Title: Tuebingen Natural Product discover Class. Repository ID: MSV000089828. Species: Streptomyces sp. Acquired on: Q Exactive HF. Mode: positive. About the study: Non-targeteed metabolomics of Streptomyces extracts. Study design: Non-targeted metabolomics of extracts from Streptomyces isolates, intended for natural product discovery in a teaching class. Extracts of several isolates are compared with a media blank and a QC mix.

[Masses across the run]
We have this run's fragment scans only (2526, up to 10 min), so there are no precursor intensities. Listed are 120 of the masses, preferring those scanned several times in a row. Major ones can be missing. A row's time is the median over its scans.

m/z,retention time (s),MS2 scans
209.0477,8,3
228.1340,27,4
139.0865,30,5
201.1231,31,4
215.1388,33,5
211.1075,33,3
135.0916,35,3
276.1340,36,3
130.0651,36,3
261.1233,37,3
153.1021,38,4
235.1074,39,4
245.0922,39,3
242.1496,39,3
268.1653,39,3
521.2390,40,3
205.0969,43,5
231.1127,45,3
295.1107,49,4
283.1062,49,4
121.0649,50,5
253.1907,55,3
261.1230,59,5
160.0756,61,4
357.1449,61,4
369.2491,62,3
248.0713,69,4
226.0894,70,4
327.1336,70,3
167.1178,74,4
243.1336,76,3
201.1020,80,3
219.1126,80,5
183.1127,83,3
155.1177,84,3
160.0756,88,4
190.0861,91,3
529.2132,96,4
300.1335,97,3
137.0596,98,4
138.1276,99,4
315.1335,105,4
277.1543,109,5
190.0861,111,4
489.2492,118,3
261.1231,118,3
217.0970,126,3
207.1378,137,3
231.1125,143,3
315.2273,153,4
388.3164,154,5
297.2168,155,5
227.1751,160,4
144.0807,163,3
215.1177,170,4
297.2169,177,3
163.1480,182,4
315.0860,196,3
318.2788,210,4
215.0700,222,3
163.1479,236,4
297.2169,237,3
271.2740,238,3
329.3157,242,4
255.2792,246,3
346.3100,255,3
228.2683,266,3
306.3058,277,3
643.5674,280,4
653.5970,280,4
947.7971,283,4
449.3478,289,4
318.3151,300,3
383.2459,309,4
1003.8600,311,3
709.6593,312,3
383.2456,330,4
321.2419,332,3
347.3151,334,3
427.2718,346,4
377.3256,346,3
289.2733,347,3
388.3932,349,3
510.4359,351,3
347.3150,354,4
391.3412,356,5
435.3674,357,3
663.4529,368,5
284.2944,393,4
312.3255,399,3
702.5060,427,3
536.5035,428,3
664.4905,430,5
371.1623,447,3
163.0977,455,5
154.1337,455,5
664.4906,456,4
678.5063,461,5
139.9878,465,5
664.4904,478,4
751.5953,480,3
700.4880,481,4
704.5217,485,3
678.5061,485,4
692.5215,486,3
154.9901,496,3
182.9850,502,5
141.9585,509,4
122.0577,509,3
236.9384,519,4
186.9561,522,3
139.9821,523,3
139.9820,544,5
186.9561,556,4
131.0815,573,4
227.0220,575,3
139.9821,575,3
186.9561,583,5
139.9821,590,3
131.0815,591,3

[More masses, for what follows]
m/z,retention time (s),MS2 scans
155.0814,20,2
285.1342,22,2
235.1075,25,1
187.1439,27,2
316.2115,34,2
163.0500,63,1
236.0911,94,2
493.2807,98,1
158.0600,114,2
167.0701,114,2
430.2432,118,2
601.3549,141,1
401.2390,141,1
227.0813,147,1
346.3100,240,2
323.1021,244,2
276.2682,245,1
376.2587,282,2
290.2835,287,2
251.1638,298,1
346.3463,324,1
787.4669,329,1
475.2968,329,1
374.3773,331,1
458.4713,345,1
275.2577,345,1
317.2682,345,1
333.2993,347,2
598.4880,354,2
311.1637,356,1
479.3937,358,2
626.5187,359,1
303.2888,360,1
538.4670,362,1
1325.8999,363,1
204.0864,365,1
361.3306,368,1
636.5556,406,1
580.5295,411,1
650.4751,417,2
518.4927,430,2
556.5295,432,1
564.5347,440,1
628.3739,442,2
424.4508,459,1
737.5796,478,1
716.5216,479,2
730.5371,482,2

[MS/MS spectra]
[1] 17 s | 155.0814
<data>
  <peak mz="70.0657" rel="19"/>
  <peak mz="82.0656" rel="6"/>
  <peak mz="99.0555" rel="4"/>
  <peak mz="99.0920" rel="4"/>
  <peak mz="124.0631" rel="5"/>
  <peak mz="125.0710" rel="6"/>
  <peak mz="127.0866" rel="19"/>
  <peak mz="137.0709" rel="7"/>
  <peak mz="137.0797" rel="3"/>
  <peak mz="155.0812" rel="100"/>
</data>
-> Likely Cyclo-prolylglycine, O=C1NCC(=O)N2CCCC12 or a close isomer (C7H10N2O2, [M+H]+). Confidence 0.76.
Peak formulas, by exact mass:
- 70.0657: C4H8N+ (loss of C3H3NO2)
- 82.0656: C5H8N+ (loss of C2H3NO2)
- 99.0555: C4H7N2O+ (loss of C3H4O)
- 99.0920: C5H11N2+ (loss of C2O2)
- 124.0631: C6H8N2O+•
- 125.0710: C6H9N2O+ (loss of CH2O)
- 127.0866: C6H11N2O+ (loss of CO)
- 137.0709: C7H9N2O+ (loss of H2O)
- 155.0812: C7H11N2O2+ (precursor)
Chance of each structure for C7H10N2O2 [M+H]+:
- Cyclo-prolylglycine, O=C1NCC(=O)N2CCCC12: 48%
- 3-propylidenepiperazine-2,5-dione, CCC=C1NC(=O)CNC1=O: 4%
- not listed: 48%

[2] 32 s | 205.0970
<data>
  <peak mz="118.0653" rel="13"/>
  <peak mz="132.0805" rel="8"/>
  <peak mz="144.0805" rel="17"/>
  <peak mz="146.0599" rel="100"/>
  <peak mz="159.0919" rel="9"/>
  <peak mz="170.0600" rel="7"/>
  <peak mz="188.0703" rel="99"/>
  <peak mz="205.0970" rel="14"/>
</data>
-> Level 2: Tryptophan | C11H12N2O2 | [M+H]+ | NC(Cc1c[nH]c2ccccc12)C(=O)O The isomer O=C(O)CNCc1c[nH]c2ccccc12 fits about as well.
Peak formulas, by exact mass:
- 118.0653: C8H8N+ (loss of C3H5NO2)
- 132.0805: C9H10N+ (loss of C2H3NO2)
- 144.0805: C10H10N+ (loss of CH3NO2)
- 146.0599: C9H8NO+ (loss of C2H5NO)
- 159.0919: C10H11N2+ (loss of CH2O2)
- 170.0600: C11H8NO+ (loss of H2O + NH3)
- 188.0703: C11H10NO2+ (loss of NH3)
- 205.0970: C11H13N2O2+ (precursor)

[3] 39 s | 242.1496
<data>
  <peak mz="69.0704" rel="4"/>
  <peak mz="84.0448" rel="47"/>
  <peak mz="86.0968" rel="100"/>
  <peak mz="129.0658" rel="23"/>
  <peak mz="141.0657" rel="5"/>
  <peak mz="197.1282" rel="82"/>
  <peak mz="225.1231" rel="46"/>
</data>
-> Tentatively CC(C)CC1NC(=O)C(CCC(N)=O)NC1=O or a related isomer (C11H19N3O3, [M+H]+). Confidence 0.64.
Peak formulas, by exact mass:
- 69.0704: C5H9+
- 84.0448: C4H6NO+
- 86.0968: C5H12N+
- 129.0658: C5H9N2O2+
- 141.0657: C6H9N2O2+
- 197.1282: C10H17N2O2+ (loss of CH3NO)
- 225.1231: C11H17N2O3+ (loss of NH3)

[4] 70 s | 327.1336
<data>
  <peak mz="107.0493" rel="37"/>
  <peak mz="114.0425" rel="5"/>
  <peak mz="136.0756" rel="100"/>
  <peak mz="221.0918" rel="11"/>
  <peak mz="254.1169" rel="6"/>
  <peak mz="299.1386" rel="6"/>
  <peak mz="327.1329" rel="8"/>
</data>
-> Likely O=C1NC(Cc2ccc(O)cc2)C(=O)NC1Cc1ccc(O)cc1 or a close isomer (C18H18N2O4, [M+H]+). Confidence 0.79.
Peak formulas, by exact mass:
- 107.0493: C7H7O+
- 136.0756: C8H10NO+
- 221.0918: C11H13N2O3+
- 254.1169: C16H16NO2+ (loss of C2H3NO2)
- 299.1386: C17H19N2O3+ (loss of CO)
- 327.1329: C18H19N2O4+ (precursor)

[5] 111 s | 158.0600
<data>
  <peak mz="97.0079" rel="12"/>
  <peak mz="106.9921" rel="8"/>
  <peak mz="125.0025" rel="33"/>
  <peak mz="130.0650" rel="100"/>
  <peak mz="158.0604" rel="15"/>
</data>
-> Likely Indole-3-acetic acid, O=C(O)Cc1c[nH]c2ccccc12 (C10H9NO2, [M+H-H2O]+). Confidence 0.80. Likely class: Indoles and derivatives.
Peak formulas, by exact mass:
- 130.0650: C9H8N+ indolylmethyl (quinolinium)
- 158.0604: C10H8NO+ (precursor)
Chance of each structure for C10H9NO2 [M+H-H2O]+:
- Indole-3-acetic acid, O=C(O)Cc1c[nH]c2ccccc12: 80%
- not listed: 20%

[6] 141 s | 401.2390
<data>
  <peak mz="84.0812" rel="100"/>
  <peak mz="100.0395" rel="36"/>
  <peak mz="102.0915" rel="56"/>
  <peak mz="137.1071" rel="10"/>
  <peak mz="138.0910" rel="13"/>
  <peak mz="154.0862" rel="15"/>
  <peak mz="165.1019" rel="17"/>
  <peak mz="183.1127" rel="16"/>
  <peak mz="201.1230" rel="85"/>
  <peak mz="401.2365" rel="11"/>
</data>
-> [M+H]+ of C18H32N4O6. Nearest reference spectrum Bisucaberin, O=C1CCC(=O)N(O)CCCCCNC(=O)CCC(=O)N(O)CCCCCN1; the fit is partial, so an isomer is as likely.
Peak formulas, by exact mass:
- 84.0812: C5H10N+
- 100.0395: C4H6NO2+
- 102.0915: C5H12NO+
- 137.1071: C8H13N2+
- 138.0910: C8H12NO+
- 154.0862: C8H12NO2+
- 165.1019: C9H13N2O+
- 183.1127: C9H15N2O2+
- 201.1230: C9H17N2O3+
- 401.2365: C18H33N4O6+ (precursor)

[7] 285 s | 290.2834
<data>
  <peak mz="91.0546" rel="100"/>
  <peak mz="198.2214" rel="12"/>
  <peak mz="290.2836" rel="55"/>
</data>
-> Likely benzyl-dimethyl-undecylazanium, CCCCCCCCCCC[N+](C)(C)Cc1ccccc1 or a close isomer (C20H36N, [M]+). Confidence 0.75.
Peak formulas, by exact mass:
- 91.0546: C7H7+
- 198.2214: C13H28N+ (loss of C7H8)
- 290.2836: C20H36N+ (precursor)

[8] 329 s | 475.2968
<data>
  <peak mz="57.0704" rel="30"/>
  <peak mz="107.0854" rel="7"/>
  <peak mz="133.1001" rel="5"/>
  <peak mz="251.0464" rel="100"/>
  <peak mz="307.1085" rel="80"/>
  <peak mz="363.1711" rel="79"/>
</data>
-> Tentatively bis(2,4-ditert-butylphenyl) hydrogen phosphate, CC(C)(C)c1ccc(OP(=O)(O)Oc2ccc(C(C)(C)C)cc2C(C)(C)C)c(C(C)(C)C)c1 (C28H43O4P, [M+H]+).

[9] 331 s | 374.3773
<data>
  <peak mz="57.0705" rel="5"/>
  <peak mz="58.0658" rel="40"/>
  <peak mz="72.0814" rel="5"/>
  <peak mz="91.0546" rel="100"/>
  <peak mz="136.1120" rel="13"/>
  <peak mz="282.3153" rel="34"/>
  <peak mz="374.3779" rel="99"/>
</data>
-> Tentatively benzyl-heptadecyl-dimethylazanium, CCCCCCCCCCCCCCCCC[N+](C)(C)Cc1ccccc1 or a related isomer (C26H48N, [M]+). Confidence 0.52.
Peak formulas, by exact mass:
- 57.0705: C4H9+
- 58.0658: C3H8N+
- 72.0814: C4H10N+
- 91.0546: C7H7+
- 136.1120: C9H14N+
- 282.3153: C19H40N+ (loss of C7H8)
- 374.3779: C26H48N+ (precursor)
Chance of each structure for C26H48N [M]+:
- benzyl-heptadecyl-dimethylazanium, CCCCCCCCCCCCCCCCC[N+](C)(C)Cc1ccccc1: 42%
- CCCCCCCCCCCCCCCC(C)[N+](C)(C)Cc1ccccc1 (in silico): 6%
- not listed: 52%

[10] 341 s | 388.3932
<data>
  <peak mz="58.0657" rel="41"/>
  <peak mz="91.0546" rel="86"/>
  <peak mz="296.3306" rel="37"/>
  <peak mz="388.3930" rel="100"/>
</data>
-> [M]+ of C27H50N: N-Benzyldimethylstearyl ammonium, CCCCCCCCCCCCCCCCCC[N+](C)(C)Cc1ccccc1, or an isomer much like it. Confidence 0.97. Likely class: Benzene and substituted derivatives.
Peak formulas, by exact mass:
- 58.0657: C3H8N+
- 91.0546: C7H7+
- 296.3306: C20H42N+ (loss of C7H8)
- 388.3930: C27H50N+ (precursor)

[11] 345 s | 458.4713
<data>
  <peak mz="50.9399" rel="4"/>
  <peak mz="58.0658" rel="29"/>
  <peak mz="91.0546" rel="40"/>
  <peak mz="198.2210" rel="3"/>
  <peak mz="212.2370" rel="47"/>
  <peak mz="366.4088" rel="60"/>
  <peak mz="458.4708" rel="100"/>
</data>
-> Tentatively benzyl-didodecyl-methylazanium, CCCCCCCCCCCC[N+](C)(CCCCCCCCCCCC)Cc1ccccc1 or a related isomer (C32H60N, [M]+). Confidence 0.54.
Peak formulas, by exact mass:
- 58.0658: C3H8N+
- 91.0546: C7H7+
- 198.2210: C13H28N+
- 212.2370: C14H30N+
- 366.4088: C25H52N+ (loss of C7H8)
- 458.4708: C32H60N+ (precursor)

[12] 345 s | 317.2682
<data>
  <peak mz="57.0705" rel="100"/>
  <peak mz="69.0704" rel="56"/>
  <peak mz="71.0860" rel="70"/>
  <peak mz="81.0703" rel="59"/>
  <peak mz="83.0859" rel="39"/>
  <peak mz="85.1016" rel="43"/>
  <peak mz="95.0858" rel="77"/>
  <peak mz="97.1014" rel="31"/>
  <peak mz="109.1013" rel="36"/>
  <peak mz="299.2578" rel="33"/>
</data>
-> A weak lead: MG 15:0, C18H36O4, [M+H]+. Confidence 0.67.
Peak formulas, by exact mass:
- 57.0705: C4H9+
- 69.0704: C5H9+
- 71.0860: C5H11+
- 81.0703: C6H9+
- 83.0859: C6H11+
- 85.1016: C6H13+
- 95.0858: C7H11+
- 97.1014: C7H13+
- 109.1013: C8H13+
- 299.2578: C18H35O3+ (loss of H2O)

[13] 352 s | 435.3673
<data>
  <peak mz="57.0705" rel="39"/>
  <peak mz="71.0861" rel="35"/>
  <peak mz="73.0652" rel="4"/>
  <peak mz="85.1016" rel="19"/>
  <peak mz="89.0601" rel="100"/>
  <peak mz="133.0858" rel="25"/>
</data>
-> Tentatively CCCCCCCCCCCCCCOCCOCCOCCOCCOCCO or a related isomer (C24H50O6, [M+H]+). Confidence 0.54.
Peak formulas, by exact mass:
- 57.0705: C4H9+
- 71.0861: C5H11+
- 73.0652: C4H9O+
- 85.1016: C6H13+

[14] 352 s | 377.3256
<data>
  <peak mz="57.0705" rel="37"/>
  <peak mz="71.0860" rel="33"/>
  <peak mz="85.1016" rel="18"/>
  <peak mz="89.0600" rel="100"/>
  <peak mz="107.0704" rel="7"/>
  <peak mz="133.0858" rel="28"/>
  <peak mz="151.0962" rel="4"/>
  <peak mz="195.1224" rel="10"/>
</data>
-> Tentatively 2-[2-[2-(2-tridecoxyethoxy)ethoxy]ethoxy]ethanol, CCCCCCCCCCCCCOCCOCCOCCOCCO or a related isomer (C21H44O5, [M+H]+). Confidence 0.58.
Peak formulas, by exact mass:
- 57.0705: C4H9+
- 71.0860: C5H11+
- 85.1016: C6H13+
- 107.0704: C4H11O3+
- 151.0962: C6H15O4+
- 195.1224: C8H19O5+

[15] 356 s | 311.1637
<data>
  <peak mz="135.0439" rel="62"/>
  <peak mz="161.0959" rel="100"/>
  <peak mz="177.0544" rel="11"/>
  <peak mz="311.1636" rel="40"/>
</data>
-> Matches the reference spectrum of Avobenzone. Formula C20H22O3, ion [M+H]+, structure c1(C(=O)CC(=O)c2ccc(C(C)(C)C)cc2)ccc(OC)cc1.
Peak formulas, by exact mass:
- 135.0439: C8H7O2+ methylenedioxybenzyl or methoxybenzoyl
- 161.0959: C11H13O+ (*C(=O)c1ccc(C(C)(C)C)cc1)
- 177.0544: C10H9O3+ (*C(=O)CC(=O)c1ccc(OC)cc1)
- 311.1636: C20H23O3+ (precursor)

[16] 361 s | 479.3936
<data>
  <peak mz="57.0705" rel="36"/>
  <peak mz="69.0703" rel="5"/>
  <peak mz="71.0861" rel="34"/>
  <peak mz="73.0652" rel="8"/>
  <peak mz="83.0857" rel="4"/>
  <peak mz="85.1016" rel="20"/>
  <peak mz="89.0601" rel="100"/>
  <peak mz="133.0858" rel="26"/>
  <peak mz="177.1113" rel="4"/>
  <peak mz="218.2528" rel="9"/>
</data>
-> Tentatively 3,6,9,12,15,18-Hexaoxadotriacontan-1-ol, CCCCCCCCCCCCCCOCCOCCOCCOCCOCCOCCO or a related isomer (C26H54O7, [M+H]+). Confidence 0.67.
Peak formulas, by exact mass:
- 57.0705: C4H9+
- 69.0703: C5H9+
- 71.0861: C5H11+
- 73.0652: C4H9O+
- 83.0857: C6H11+
- 85.1016: C6H13+

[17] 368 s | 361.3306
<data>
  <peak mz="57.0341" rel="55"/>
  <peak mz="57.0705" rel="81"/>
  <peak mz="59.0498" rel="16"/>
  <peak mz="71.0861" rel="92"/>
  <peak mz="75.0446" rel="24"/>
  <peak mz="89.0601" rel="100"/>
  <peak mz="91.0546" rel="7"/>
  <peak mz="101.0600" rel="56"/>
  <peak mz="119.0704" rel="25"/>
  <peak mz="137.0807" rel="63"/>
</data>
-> Tentatively 1-hexadecoxy-3-(2-hydroxyethoxy)propan-2-ol, CCCCCCCCCCCCCCCCOCC(O)COCCO or a related isomer (C21H44O4, [M+H]+). Confidence 0.51.
Peak formulas, by exact mass:
- 57.0341: C3H5O+
- 57.0705: C4H9+
- 59.0498: C3H7O+
- 71.0861: C5H11+
- 75.0446: C3H7O2+
- 91.0546: C7H7+
- 101.0600: C5H9O2+
- 119.0704: C5H11O3+
- 137.0807: C5H13O4+
Chance of each structure for C21H44O4 [M+H]+:
- 1-hexadecoxy-3-(2-hydroxyethoxy)propan-2-ol, CCCCCCCCCCCCCCCCOCC(O)COCCO: 36%
- 3-(2-hexadecoxyethoxy)propane-1,2-diol, CCCCCCCCCCCCCCCCOCCOCC(O)CO: 7%
- not listed: 57%

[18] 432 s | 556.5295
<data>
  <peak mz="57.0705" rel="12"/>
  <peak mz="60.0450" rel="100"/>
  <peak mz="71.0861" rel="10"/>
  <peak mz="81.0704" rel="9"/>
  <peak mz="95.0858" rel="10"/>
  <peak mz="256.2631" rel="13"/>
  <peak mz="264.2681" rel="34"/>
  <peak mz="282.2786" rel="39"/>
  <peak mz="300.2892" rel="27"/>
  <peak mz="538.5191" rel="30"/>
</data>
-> Likely the lipid Cer 34:0;O3 (C34H69NO4, [M+H]+). Confidence 0.71.
Peak formulas, by exact mass:
- 57.0705: C4H9+
- 60.0450: C2H6NO+
- 71.0861: C5H11+
- 81.0704: C6H9+
- 95.0858: C7H11+
- 256.2631: C16H34NO+
- 264.2681: C18H34N+
- 282.2786: C18H36NO+
- 300.2892: C18H38NO2+
- 538.5191: C34H68NO3+ (loss of H2O)

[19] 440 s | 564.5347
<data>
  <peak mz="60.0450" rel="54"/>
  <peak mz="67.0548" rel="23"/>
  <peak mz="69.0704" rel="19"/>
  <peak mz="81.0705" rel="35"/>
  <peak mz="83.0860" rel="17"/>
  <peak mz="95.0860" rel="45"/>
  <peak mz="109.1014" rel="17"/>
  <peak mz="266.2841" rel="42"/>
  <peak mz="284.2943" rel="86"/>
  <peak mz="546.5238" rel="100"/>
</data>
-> A weak lead: Cer 36:2;O2, C36H69NO3, [M+H]+. Confidence 0.62.
Peak formulas, by exact mass:
- 60.0450: C2H6NO+
- 67.0548: C5H7+
- 69.0704: C5H9+
- 81.0705: C6H9+
- 83.0860: C6H11+
- 95.0860: C7H11+
- 109.1014: C8H13+
- 266.2841: C18H36N+
- 284.2943: C18H38NO+
- 546.5238: C36H68NO2+ (loss of H2O)

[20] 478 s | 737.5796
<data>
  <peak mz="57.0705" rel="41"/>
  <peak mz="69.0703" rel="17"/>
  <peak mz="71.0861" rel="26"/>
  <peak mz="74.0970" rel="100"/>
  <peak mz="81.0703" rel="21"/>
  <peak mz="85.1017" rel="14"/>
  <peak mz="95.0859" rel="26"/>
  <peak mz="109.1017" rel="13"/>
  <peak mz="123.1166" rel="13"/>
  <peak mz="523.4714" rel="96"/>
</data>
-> A weak lead: PE 34:0, C39H78NO8P, [M+NH4]+. Confidence 0.58.
Peak formulas, by exact mass:
- 57.0705: C4H9+
- 69.0703: C5H9+
- 71.0861: C5H11+
- 74.0970: C4H12N+
- 81.0703: C6H9+
- 85.1017: C6H13+
- 95.0859: C7H11+
- 109.1017: C8H13+
- 123.1166: C9H15+
- 523.4714: C33H63O4+

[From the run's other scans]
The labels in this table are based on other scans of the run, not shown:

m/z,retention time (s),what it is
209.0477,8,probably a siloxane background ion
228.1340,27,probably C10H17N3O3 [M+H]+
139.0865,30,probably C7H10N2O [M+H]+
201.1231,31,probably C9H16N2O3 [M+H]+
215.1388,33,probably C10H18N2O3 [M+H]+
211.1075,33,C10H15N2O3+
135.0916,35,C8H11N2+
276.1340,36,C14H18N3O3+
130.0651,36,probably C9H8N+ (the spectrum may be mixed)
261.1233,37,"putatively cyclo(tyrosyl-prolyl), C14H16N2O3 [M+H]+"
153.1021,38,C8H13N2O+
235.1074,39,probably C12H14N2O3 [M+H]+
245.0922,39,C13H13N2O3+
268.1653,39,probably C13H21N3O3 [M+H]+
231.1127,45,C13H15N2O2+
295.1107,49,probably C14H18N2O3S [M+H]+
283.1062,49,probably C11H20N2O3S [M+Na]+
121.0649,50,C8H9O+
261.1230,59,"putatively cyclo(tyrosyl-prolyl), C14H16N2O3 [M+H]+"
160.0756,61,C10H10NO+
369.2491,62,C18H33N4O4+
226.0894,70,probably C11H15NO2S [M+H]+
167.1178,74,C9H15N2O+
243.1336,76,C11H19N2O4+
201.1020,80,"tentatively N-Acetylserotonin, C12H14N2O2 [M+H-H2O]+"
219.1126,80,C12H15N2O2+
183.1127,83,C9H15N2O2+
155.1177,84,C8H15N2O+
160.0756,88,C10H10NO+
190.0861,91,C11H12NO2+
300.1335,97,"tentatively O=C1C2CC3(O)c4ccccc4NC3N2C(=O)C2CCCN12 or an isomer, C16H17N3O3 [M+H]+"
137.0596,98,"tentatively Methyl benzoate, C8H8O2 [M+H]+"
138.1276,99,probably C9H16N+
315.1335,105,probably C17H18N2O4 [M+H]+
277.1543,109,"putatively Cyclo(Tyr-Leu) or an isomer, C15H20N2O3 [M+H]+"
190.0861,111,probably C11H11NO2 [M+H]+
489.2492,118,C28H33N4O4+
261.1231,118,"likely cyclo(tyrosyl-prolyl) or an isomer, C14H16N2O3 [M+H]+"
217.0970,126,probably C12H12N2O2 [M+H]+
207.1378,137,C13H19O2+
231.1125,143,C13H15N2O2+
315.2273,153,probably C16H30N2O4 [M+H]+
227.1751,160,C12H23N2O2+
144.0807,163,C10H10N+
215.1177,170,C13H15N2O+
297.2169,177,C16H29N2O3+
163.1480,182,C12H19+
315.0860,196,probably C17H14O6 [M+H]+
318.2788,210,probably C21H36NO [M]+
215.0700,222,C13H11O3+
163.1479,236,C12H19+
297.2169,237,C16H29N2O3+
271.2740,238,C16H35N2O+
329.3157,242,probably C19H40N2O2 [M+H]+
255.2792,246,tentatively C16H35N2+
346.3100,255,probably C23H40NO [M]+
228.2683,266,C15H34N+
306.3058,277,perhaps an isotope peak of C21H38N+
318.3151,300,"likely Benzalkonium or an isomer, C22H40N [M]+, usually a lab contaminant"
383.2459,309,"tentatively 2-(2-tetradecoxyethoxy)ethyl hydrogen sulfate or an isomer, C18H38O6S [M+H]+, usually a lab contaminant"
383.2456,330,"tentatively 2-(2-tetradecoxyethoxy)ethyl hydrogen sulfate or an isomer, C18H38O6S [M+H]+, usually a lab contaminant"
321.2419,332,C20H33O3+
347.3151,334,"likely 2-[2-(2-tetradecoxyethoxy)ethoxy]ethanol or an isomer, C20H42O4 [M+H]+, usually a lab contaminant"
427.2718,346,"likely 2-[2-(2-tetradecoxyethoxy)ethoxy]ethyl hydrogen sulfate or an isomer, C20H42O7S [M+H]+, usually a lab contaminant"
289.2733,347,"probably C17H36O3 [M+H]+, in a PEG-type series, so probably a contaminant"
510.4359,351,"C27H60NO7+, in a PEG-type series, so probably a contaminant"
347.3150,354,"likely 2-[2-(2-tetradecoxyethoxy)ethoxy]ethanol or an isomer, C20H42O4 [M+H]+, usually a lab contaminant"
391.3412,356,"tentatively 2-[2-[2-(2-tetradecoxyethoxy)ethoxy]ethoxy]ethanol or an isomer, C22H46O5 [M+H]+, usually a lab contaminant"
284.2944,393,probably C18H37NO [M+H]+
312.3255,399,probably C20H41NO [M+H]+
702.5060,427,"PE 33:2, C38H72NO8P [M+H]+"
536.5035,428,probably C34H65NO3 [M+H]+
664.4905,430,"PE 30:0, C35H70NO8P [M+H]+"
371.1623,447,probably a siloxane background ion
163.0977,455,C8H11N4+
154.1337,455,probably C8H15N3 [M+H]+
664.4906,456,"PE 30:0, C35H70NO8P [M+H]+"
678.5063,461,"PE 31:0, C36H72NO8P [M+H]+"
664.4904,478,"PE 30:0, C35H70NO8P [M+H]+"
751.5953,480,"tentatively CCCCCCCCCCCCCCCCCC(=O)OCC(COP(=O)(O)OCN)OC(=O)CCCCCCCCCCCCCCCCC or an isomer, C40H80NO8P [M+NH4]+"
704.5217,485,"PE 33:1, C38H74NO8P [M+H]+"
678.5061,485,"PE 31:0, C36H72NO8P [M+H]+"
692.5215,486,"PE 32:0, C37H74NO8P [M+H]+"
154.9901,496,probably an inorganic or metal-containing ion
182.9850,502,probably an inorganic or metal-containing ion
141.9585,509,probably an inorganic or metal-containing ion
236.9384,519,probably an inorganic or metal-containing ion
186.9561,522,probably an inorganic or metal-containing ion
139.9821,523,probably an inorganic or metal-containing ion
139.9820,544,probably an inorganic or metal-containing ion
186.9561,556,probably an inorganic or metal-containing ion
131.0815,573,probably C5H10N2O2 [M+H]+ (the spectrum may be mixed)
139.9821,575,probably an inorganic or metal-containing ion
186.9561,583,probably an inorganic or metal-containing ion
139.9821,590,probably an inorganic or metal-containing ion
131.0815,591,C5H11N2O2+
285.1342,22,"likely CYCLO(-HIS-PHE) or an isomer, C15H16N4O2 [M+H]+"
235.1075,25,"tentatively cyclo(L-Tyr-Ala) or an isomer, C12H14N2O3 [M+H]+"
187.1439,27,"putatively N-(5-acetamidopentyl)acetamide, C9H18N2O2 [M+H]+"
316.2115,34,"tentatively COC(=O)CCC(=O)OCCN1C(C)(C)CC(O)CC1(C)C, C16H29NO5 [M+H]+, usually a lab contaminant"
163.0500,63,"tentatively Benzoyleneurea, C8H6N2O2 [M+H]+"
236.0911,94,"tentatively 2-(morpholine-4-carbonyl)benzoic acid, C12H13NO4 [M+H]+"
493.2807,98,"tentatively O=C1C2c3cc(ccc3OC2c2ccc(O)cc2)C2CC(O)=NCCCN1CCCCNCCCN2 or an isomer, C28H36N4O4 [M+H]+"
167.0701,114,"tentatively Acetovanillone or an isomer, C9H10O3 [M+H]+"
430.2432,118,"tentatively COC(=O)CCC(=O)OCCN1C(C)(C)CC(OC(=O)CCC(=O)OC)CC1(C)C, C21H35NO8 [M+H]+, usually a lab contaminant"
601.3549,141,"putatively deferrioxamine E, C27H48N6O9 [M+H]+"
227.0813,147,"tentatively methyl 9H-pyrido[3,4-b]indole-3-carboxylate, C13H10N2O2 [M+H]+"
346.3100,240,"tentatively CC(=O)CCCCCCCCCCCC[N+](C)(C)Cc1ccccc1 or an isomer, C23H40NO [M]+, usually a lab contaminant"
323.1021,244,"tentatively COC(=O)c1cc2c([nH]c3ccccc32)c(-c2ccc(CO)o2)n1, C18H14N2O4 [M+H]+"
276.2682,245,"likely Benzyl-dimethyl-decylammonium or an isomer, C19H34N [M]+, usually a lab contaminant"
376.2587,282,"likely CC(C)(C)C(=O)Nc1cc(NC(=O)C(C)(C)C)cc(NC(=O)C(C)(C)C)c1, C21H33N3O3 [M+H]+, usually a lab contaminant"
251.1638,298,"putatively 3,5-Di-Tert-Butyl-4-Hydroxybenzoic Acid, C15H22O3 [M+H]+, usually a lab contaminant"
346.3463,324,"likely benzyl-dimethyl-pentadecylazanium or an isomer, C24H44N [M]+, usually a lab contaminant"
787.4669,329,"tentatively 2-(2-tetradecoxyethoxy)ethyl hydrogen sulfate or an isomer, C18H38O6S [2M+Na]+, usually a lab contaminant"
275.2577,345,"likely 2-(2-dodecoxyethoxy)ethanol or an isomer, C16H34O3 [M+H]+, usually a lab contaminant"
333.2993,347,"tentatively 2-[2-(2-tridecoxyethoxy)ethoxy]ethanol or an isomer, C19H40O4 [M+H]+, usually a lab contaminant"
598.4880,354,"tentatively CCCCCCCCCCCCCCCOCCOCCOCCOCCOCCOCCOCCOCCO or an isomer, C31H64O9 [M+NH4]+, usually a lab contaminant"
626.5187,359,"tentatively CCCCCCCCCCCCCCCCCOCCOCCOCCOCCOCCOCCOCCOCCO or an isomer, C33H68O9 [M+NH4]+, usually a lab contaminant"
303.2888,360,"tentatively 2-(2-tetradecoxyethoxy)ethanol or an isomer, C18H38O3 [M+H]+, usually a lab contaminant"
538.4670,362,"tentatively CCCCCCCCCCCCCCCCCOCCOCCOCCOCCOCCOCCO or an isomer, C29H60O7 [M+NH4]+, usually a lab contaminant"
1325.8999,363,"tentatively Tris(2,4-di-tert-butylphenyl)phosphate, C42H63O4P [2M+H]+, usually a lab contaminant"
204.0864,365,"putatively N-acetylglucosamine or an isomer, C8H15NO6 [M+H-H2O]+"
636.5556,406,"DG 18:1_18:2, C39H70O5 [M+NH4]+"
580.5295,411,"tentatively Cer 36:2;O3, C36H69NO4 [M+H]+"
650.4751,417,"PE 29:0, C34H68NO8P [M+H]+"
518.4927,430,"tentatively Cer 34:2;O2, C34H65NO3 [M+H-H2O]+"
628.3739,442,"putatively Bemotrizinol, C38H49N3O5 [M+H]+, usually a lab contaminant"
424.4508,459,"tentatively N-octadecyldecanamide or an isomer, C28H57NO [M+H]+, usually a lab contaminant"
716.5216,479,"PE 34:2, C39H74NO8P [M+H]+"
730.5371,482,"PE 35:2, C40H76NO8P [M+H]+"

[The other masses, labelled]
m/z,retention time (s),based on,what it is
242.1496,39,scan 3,"tentatively CC(C)CC1NC(=O)C(CCC(N)=O)NC1=O or an isomer, C11H19N3O3 [M+H]+"
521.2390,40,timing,probably [2M+H]+ of the molecule that gives 261.1233 (putatively cyclo(tyrosyl-prolyl))
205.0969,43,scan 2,"putatively Tryptophan or an isomer, C11H12N2O2 [M+H]+"
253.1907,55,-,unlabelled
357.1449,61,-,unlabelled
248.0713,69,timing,probably [M+Na]+ of the molecule that gives 226.0894 (C11H15NO2S)
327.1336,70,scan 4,"likely O=C1NC(Cc2ccc(O)cc2)C(=O)NC1Cc1ccc(O)cc1 or an isomer, C18H18N2O4 [M+H]+"
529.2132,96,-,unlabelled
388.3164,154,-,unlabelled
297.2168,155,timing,probably [M+H-H2O]+ of the molecule that gives 315.2273 (C16H30N2O4)
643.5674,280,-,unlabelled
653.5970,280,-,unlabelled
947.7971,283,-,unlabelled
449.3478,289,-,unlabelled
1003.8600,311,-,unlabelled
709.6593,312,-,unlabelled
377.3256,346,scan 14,"tentatively 2-[2-[2-(2-tridecoxyethoxy)ethoxy]ethoxy]ethanol or an isomer, C21H44O5 [M+H]+, usually a lab contaminant"
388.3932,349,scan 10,"N-Benzyldimethylstearyl ammonium or an isomer, C27H50N [M]+, usually a lab contaminant"
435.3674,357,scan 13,"tentatively CCCCCCCCCCCCCCOCCOCCOCCOCCOCCO or an isomer, C24H50O6 [M+H]+, usually a lab contaminant"
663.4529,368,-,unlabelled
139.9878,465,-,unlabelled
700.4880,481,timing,probably [M+Na]+ of the molecule that gives 678.5061 (PE 31:0)
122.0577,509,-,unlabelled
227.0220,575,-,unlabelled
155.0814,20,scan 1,"likely Cyclo-prolylglycine or an isomer, C7H10N2O2 [M+H]+"
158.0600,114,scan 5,"likely Indole-3-acetic acid, C10H9NO2 [M+H-H2O]+"
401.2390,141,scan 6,"tentatively Bisucaberin or an isomer, C18H32N4O6 [M+H]+"
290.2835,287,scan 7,"likely benzyl-dimethyl-undecylazanium or an isomer, C20H36N [M]+, usually a lab contaminant"
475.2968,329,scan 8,"tentatively bis(2,4-ditert-butylphenyl) hydrogen phosphate, C28H43O4P [M+H]+, usually a lab contaminant"
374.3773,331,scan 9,"tentatively benzyl-heptadecyl-dimethylazanium or an isomer, C26H48N [M]+, usually a lab contaminant"
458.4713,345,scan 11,"tentatively benzyl-didodecyl-methylazanium or an isomer, C32H60N [M]+, usually a lab contaminant"
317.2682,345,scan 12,"tentatively MG 15:0, C18H36O4 [M+H]+"
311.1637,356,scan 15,"putatively Avobenzone, C20H22O3 [M+H]+"
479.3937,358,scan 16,"tentatively 3,6,9,12,15,18-Hexaoxadotriacontan-1-ol or an isomer, C26H54O7 [M+H]+, usually a lab contaminant"
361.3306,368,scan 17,"tentatively 1-hexadecoxy-3-(2-hydroxyethoxy)propan-2-ol or an isomer, C21H44O4 [M+H]+, usually a lab contaminant"
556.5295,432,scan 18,"likely Cer 34:0;O3, C34H69NO4 [M+H]+"
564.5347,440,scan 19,"tentatively Cer 36:2;O2, C36H69NO3 [M+H]+"
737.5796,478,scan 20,"tentatively PE 34:0, C39H78NO8P [M+NH4]+"

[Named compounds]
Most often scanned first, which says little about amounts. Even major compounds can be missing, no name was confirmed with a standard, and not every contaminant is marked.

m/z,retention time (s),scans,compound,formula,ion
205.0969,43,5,putatively Tryptophan or an isomer,C11H12N2O2,[M+H]+
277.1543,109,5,putatively Cyclo(Tyr-Leu) or an isomer,C15H20N2O3,[M+H]+
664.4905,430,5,PE 30:0,C35H70NO8P,[M+H]+
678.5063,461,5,PE 31:0,C36H72NO8P,[M+H]+
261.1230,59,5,putatively cyclo(tyrosyl-prolyl),C14H16N2O3,[M+H]+
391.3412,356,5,"tentatively 2-[2-[2-(2-tetradecoxyethoxy)ethoxy]ethoxy]ethanol or an isomer, usually a lab contaminant",C22H46O5,[M+H]+
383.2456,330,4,"tentatively 2-(2-tetradecoxyethoxy)ethyl hydrogen sulfate or an isomer, usually a lab contaminant",C18H38O6S,[M+H]+
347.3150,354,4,"likely 2-[2-(2-tetradecoxyethoxy)ethoxy]ethanol or an isomer, usually a lab contaminant",C20H42O4,[M+H]+
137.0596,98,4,tentatively Methyl benzoate,C8H8O2,[M+H]+
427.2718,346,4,"likely 2-[2-(2-tetradecoxyethoxy)ethoxy]ethyl hydrogen sulfate or an isomer, usually a lab contaminant",C20H42O7S,[M+H]+
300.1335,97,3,tentatively O=C1C2CC3(O)c4ccccc4NC3N2C(=O)C2CCCN12 or an isomer,C16H17N3O3,[M+H]+
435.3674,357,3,"tentatively CCCCCCCCCCCCCCOCCOCCOCCOCCOCCO or an isomer, usually a lab contaminant",C24H50O6,[M+H]+
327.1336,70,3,likely O=C1NC(Cc2ccc(O)cc2)C(=O)NC1Cc1ccc(O)cc1 or an isomer,C18H18N2O4,[M+H]+
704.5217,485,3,PE 33:1,C38H74NO8P,[M+H]+
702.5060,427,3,PE 33:2,C38H72NO8P,[M+H]+
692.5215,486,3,PE 32:0,C37H74NO8P,[M+H]+
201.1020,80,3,tentatively N-Acetylserotonin,C12H14N2O2,[M+H-H2O]+
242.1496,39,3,tentatively CC(C)CC1NC(=O)C(CCC(N)=O)NC1=O or an isomer,C11H19N3O3,[M+H]+
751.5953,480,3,tentatively CCCCCCCCCCCCCCCCCC(=O)OCC(COP(=O)(O)OCN)OC(=O)CCCCCCCCCCCCCCCCC or an isomer,C40H80NO8P,[M+NH4]+
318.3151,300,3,"likely Benzalkonium or an isomer, usually a lab contaminant",C22H40N,[M]+
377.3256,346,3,"tentatively 2-[2-[2-(2-tridecoxyethoxy)ethoxy]ethoxy]ethanol or an isomer, usually a lab contaminant",C21H44O5,[M+H]+
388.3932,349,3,"N-Benzyldimethylstearyl ammonium or an isomer, usually a lab contaminant",C27H50N,[M]+
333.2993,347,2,"tentatively 2-[2-(2-tridecoxyethoxy)ethoxy]ethanol or an isomer, usually a lab contaminant",C19H40O4,[M+H]+
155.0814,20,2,likely Cyclo-prolylglycine or an isomer,C7H10N2O2,[M+H]+
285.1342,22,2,likely CYCLO(-HIS-PHE) or an isomer,C15H16N4O2,[M+H]+
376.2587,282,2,"likely CC(C)(C)C(=O)Nc1cc(NC(=O)C(C)(C)C)cc(NC(=O)C(C)(C)C)c1, usually a lab contaminant",C21H33N3O3,[M+H]+
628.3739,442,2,"putatively Bemotrizinol, usually a lab contaminant",C38H49N3O5,[M+H]+
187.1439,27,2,putatively N-(5-acetamidopentyl)acetamide,C9H18N2O2,[M+H]+
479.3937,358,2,"tentatively 3,6,9,12,15,18-Hexaoxadotriacontan-1-ol or an isomer, usually a lab contaminant",C26H54O7,[M+H]+
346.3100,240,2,"tentatively CC(=O)CCCCCCCCCCCC[N+](C)(C)Cc1ccccc1 or an isomer, usually a lab contaminant",C23H40NO,[M]+
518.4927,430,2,tentatively Cer 34:2;O2,C34H65NO3,[M+H-H2O]+
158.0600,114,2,likely Indole-3-acetic acid,C10H9NO2,[M+H-H2O]+
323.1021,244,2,tentatively COC(=O)c1cc2c([nH]c3ccccc32)c(-c2ccc(CO)o2)n1,C18H14N2O4,[M+H]+
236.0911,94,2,tentatively 2-(morpholine-4-carbonyl)benzoic acid,C12H13NO4,[M+H]+
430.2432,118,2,"tentatively COC(=O)CCC(=O)OCCN1C(C)(C)CC(OC(=O)CCC(=O)OC)CC1(C)C, usually a lab contaminant",C21H35NO8,[M+H]+
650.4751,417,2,PE 29:0,C34H68NO8P,[M+H]+
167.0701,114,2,tentatively Acetovanillone or an isomer,C9H10O3,[M+H]+
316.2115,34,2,"tentatively COC(=O)CCC(=O)OCCN1C(C)(C)CC(O)CC1(C)C, usually a lab contaminant",C16H29NO5,[M+H]+
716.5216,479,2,PE 34:2,C39H74NO8P,[M+H]+
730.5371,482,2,PE 35:2,C40H76NO8P,[M+H]+
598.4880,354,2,"tentatively CCCCCCCCCCCCCCCOCCOCCOCCOCCOCCOCCOCCOCCO or an isomer, usually a lab contaminant",C31H64O9,[M+NH4]+
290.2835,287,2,"likely benzyl-dimethyl-undecylazanium or an isomer, usually a lab contaminant",C20H36N,[M]+
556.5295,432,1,likely Cer 34:0;O3,C34H69NO4,[M+H]+
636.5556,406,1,DG 18:1_18:2,C39H70O5,[M+NH4]+
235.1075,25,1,tentatively cyclo(L-Tyr-Ala) or an isomer,C12H14N2O3,[M+H]+
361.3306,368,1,"tentatively 1-hexadecoxy-3-(2-hydroxyethoxy)propan-2-ol or an isomer, usually a lab contaminant",C21H44O4,[M+H]+
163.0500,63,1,tentatively Benzoyleneurea,C8H6N2O2,[M+H]+
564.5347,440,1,tentatively Cer 36:2;O2,C36H69NO3,[M+H]+
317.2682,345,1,tentatively MG 15:0,C18H36O4,[M+H]+
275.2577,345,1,"likely 2-(2-dodecoxyethoxy)ethanol or an isomer, usually a lab contaminant",C16H34O3,[M+H]+
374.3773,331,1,"tentatively benzyl-heptadecyl-dimethylazanium or an isomer, usually a lab contaminant",C26H48N,[M]+
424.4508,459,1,"tentatively N-octadecyldecanamide or an isomer, usually a lab contaminant",C28H57NO,[M+H]+
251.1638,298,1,"putatively 3,5-Di-Tert-Butyl-4-Hydroxybenzoic Acid, usually a lab contaminant",C15H22O3,[M+H]+
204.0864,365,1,putatively N-acetylglucosamine or an isomer,C8H15NO6,[M+H-H2O]+
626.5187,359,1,"tentatively CCCCCCCCCCCCCCCCCOCCOCCOCCOCCOCCOCCOCCOCCO or an isomer, usually a lab contaminant",C33H68O9,[M+NH4]+
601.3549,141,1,putatively deferrioxamine E,C27H48N6O9,[M+H]+
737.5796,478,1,tentatively PE 34:0,C39H78NO8P,[M+NH4]+
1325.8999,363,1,"tentatively Tris(2,4-di-tert-butylphenyl)phosphate, usually a lab contaminant",C42H63O4P,[2M+H]+
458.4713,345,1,"tentatively benzyl-didodecyl-methylazanium or an isomer, usually a lab contaminant",C32H60N,[M]+
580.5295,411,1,tentatively Cer 36:2;O3,C36H69NO4,[M+H]+
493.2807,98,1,tentatively O=C1C2c3cc(ccc3OC2c2ccc(O)cc2)C2CC(O)=NCCCN1CCCCNCCCN2 or an isomer,C28H36N4O4,[M+H]+
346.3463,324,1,"likely benzyl-dimethyl-pentadecylazanium or an isomer, usually a lab contaminant",C24H44N,[M]+
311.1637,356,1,putatively Avobenzone,C20H22O3,[M+H]+
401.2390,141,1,tentatively Bisucaberin or an isomer,C18H32N4O6,[M+H]+
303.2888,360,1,"tentatively 2-(2-tetradecoxyethoxy)ethanol or an isomer, usually a lab contaminant",C18H38O3,[M+H]+
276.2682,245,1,"likely Benzyl-dimethyl-decylammonium or an isomer, usually a lab contaminant",C19H34N,[M]+
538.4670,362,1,"tentatively CCCCCCCCCCCCCCCCCOCCOCCOCCOCCOCCOCCO or an isomer, usually a lab contaminant",C29H60O7,[M+NH4]+
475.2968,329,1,"tentatively bis(2,4-ditert-butylphenyl) hydrogen phosphate, usually a lab contaminant",C28H43O4P,[M+H]+
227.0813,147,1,"tentatively methyl 9H-pyrido[3,4-b]indole-3-carboxylate",C13H10N2O2,[M+H]+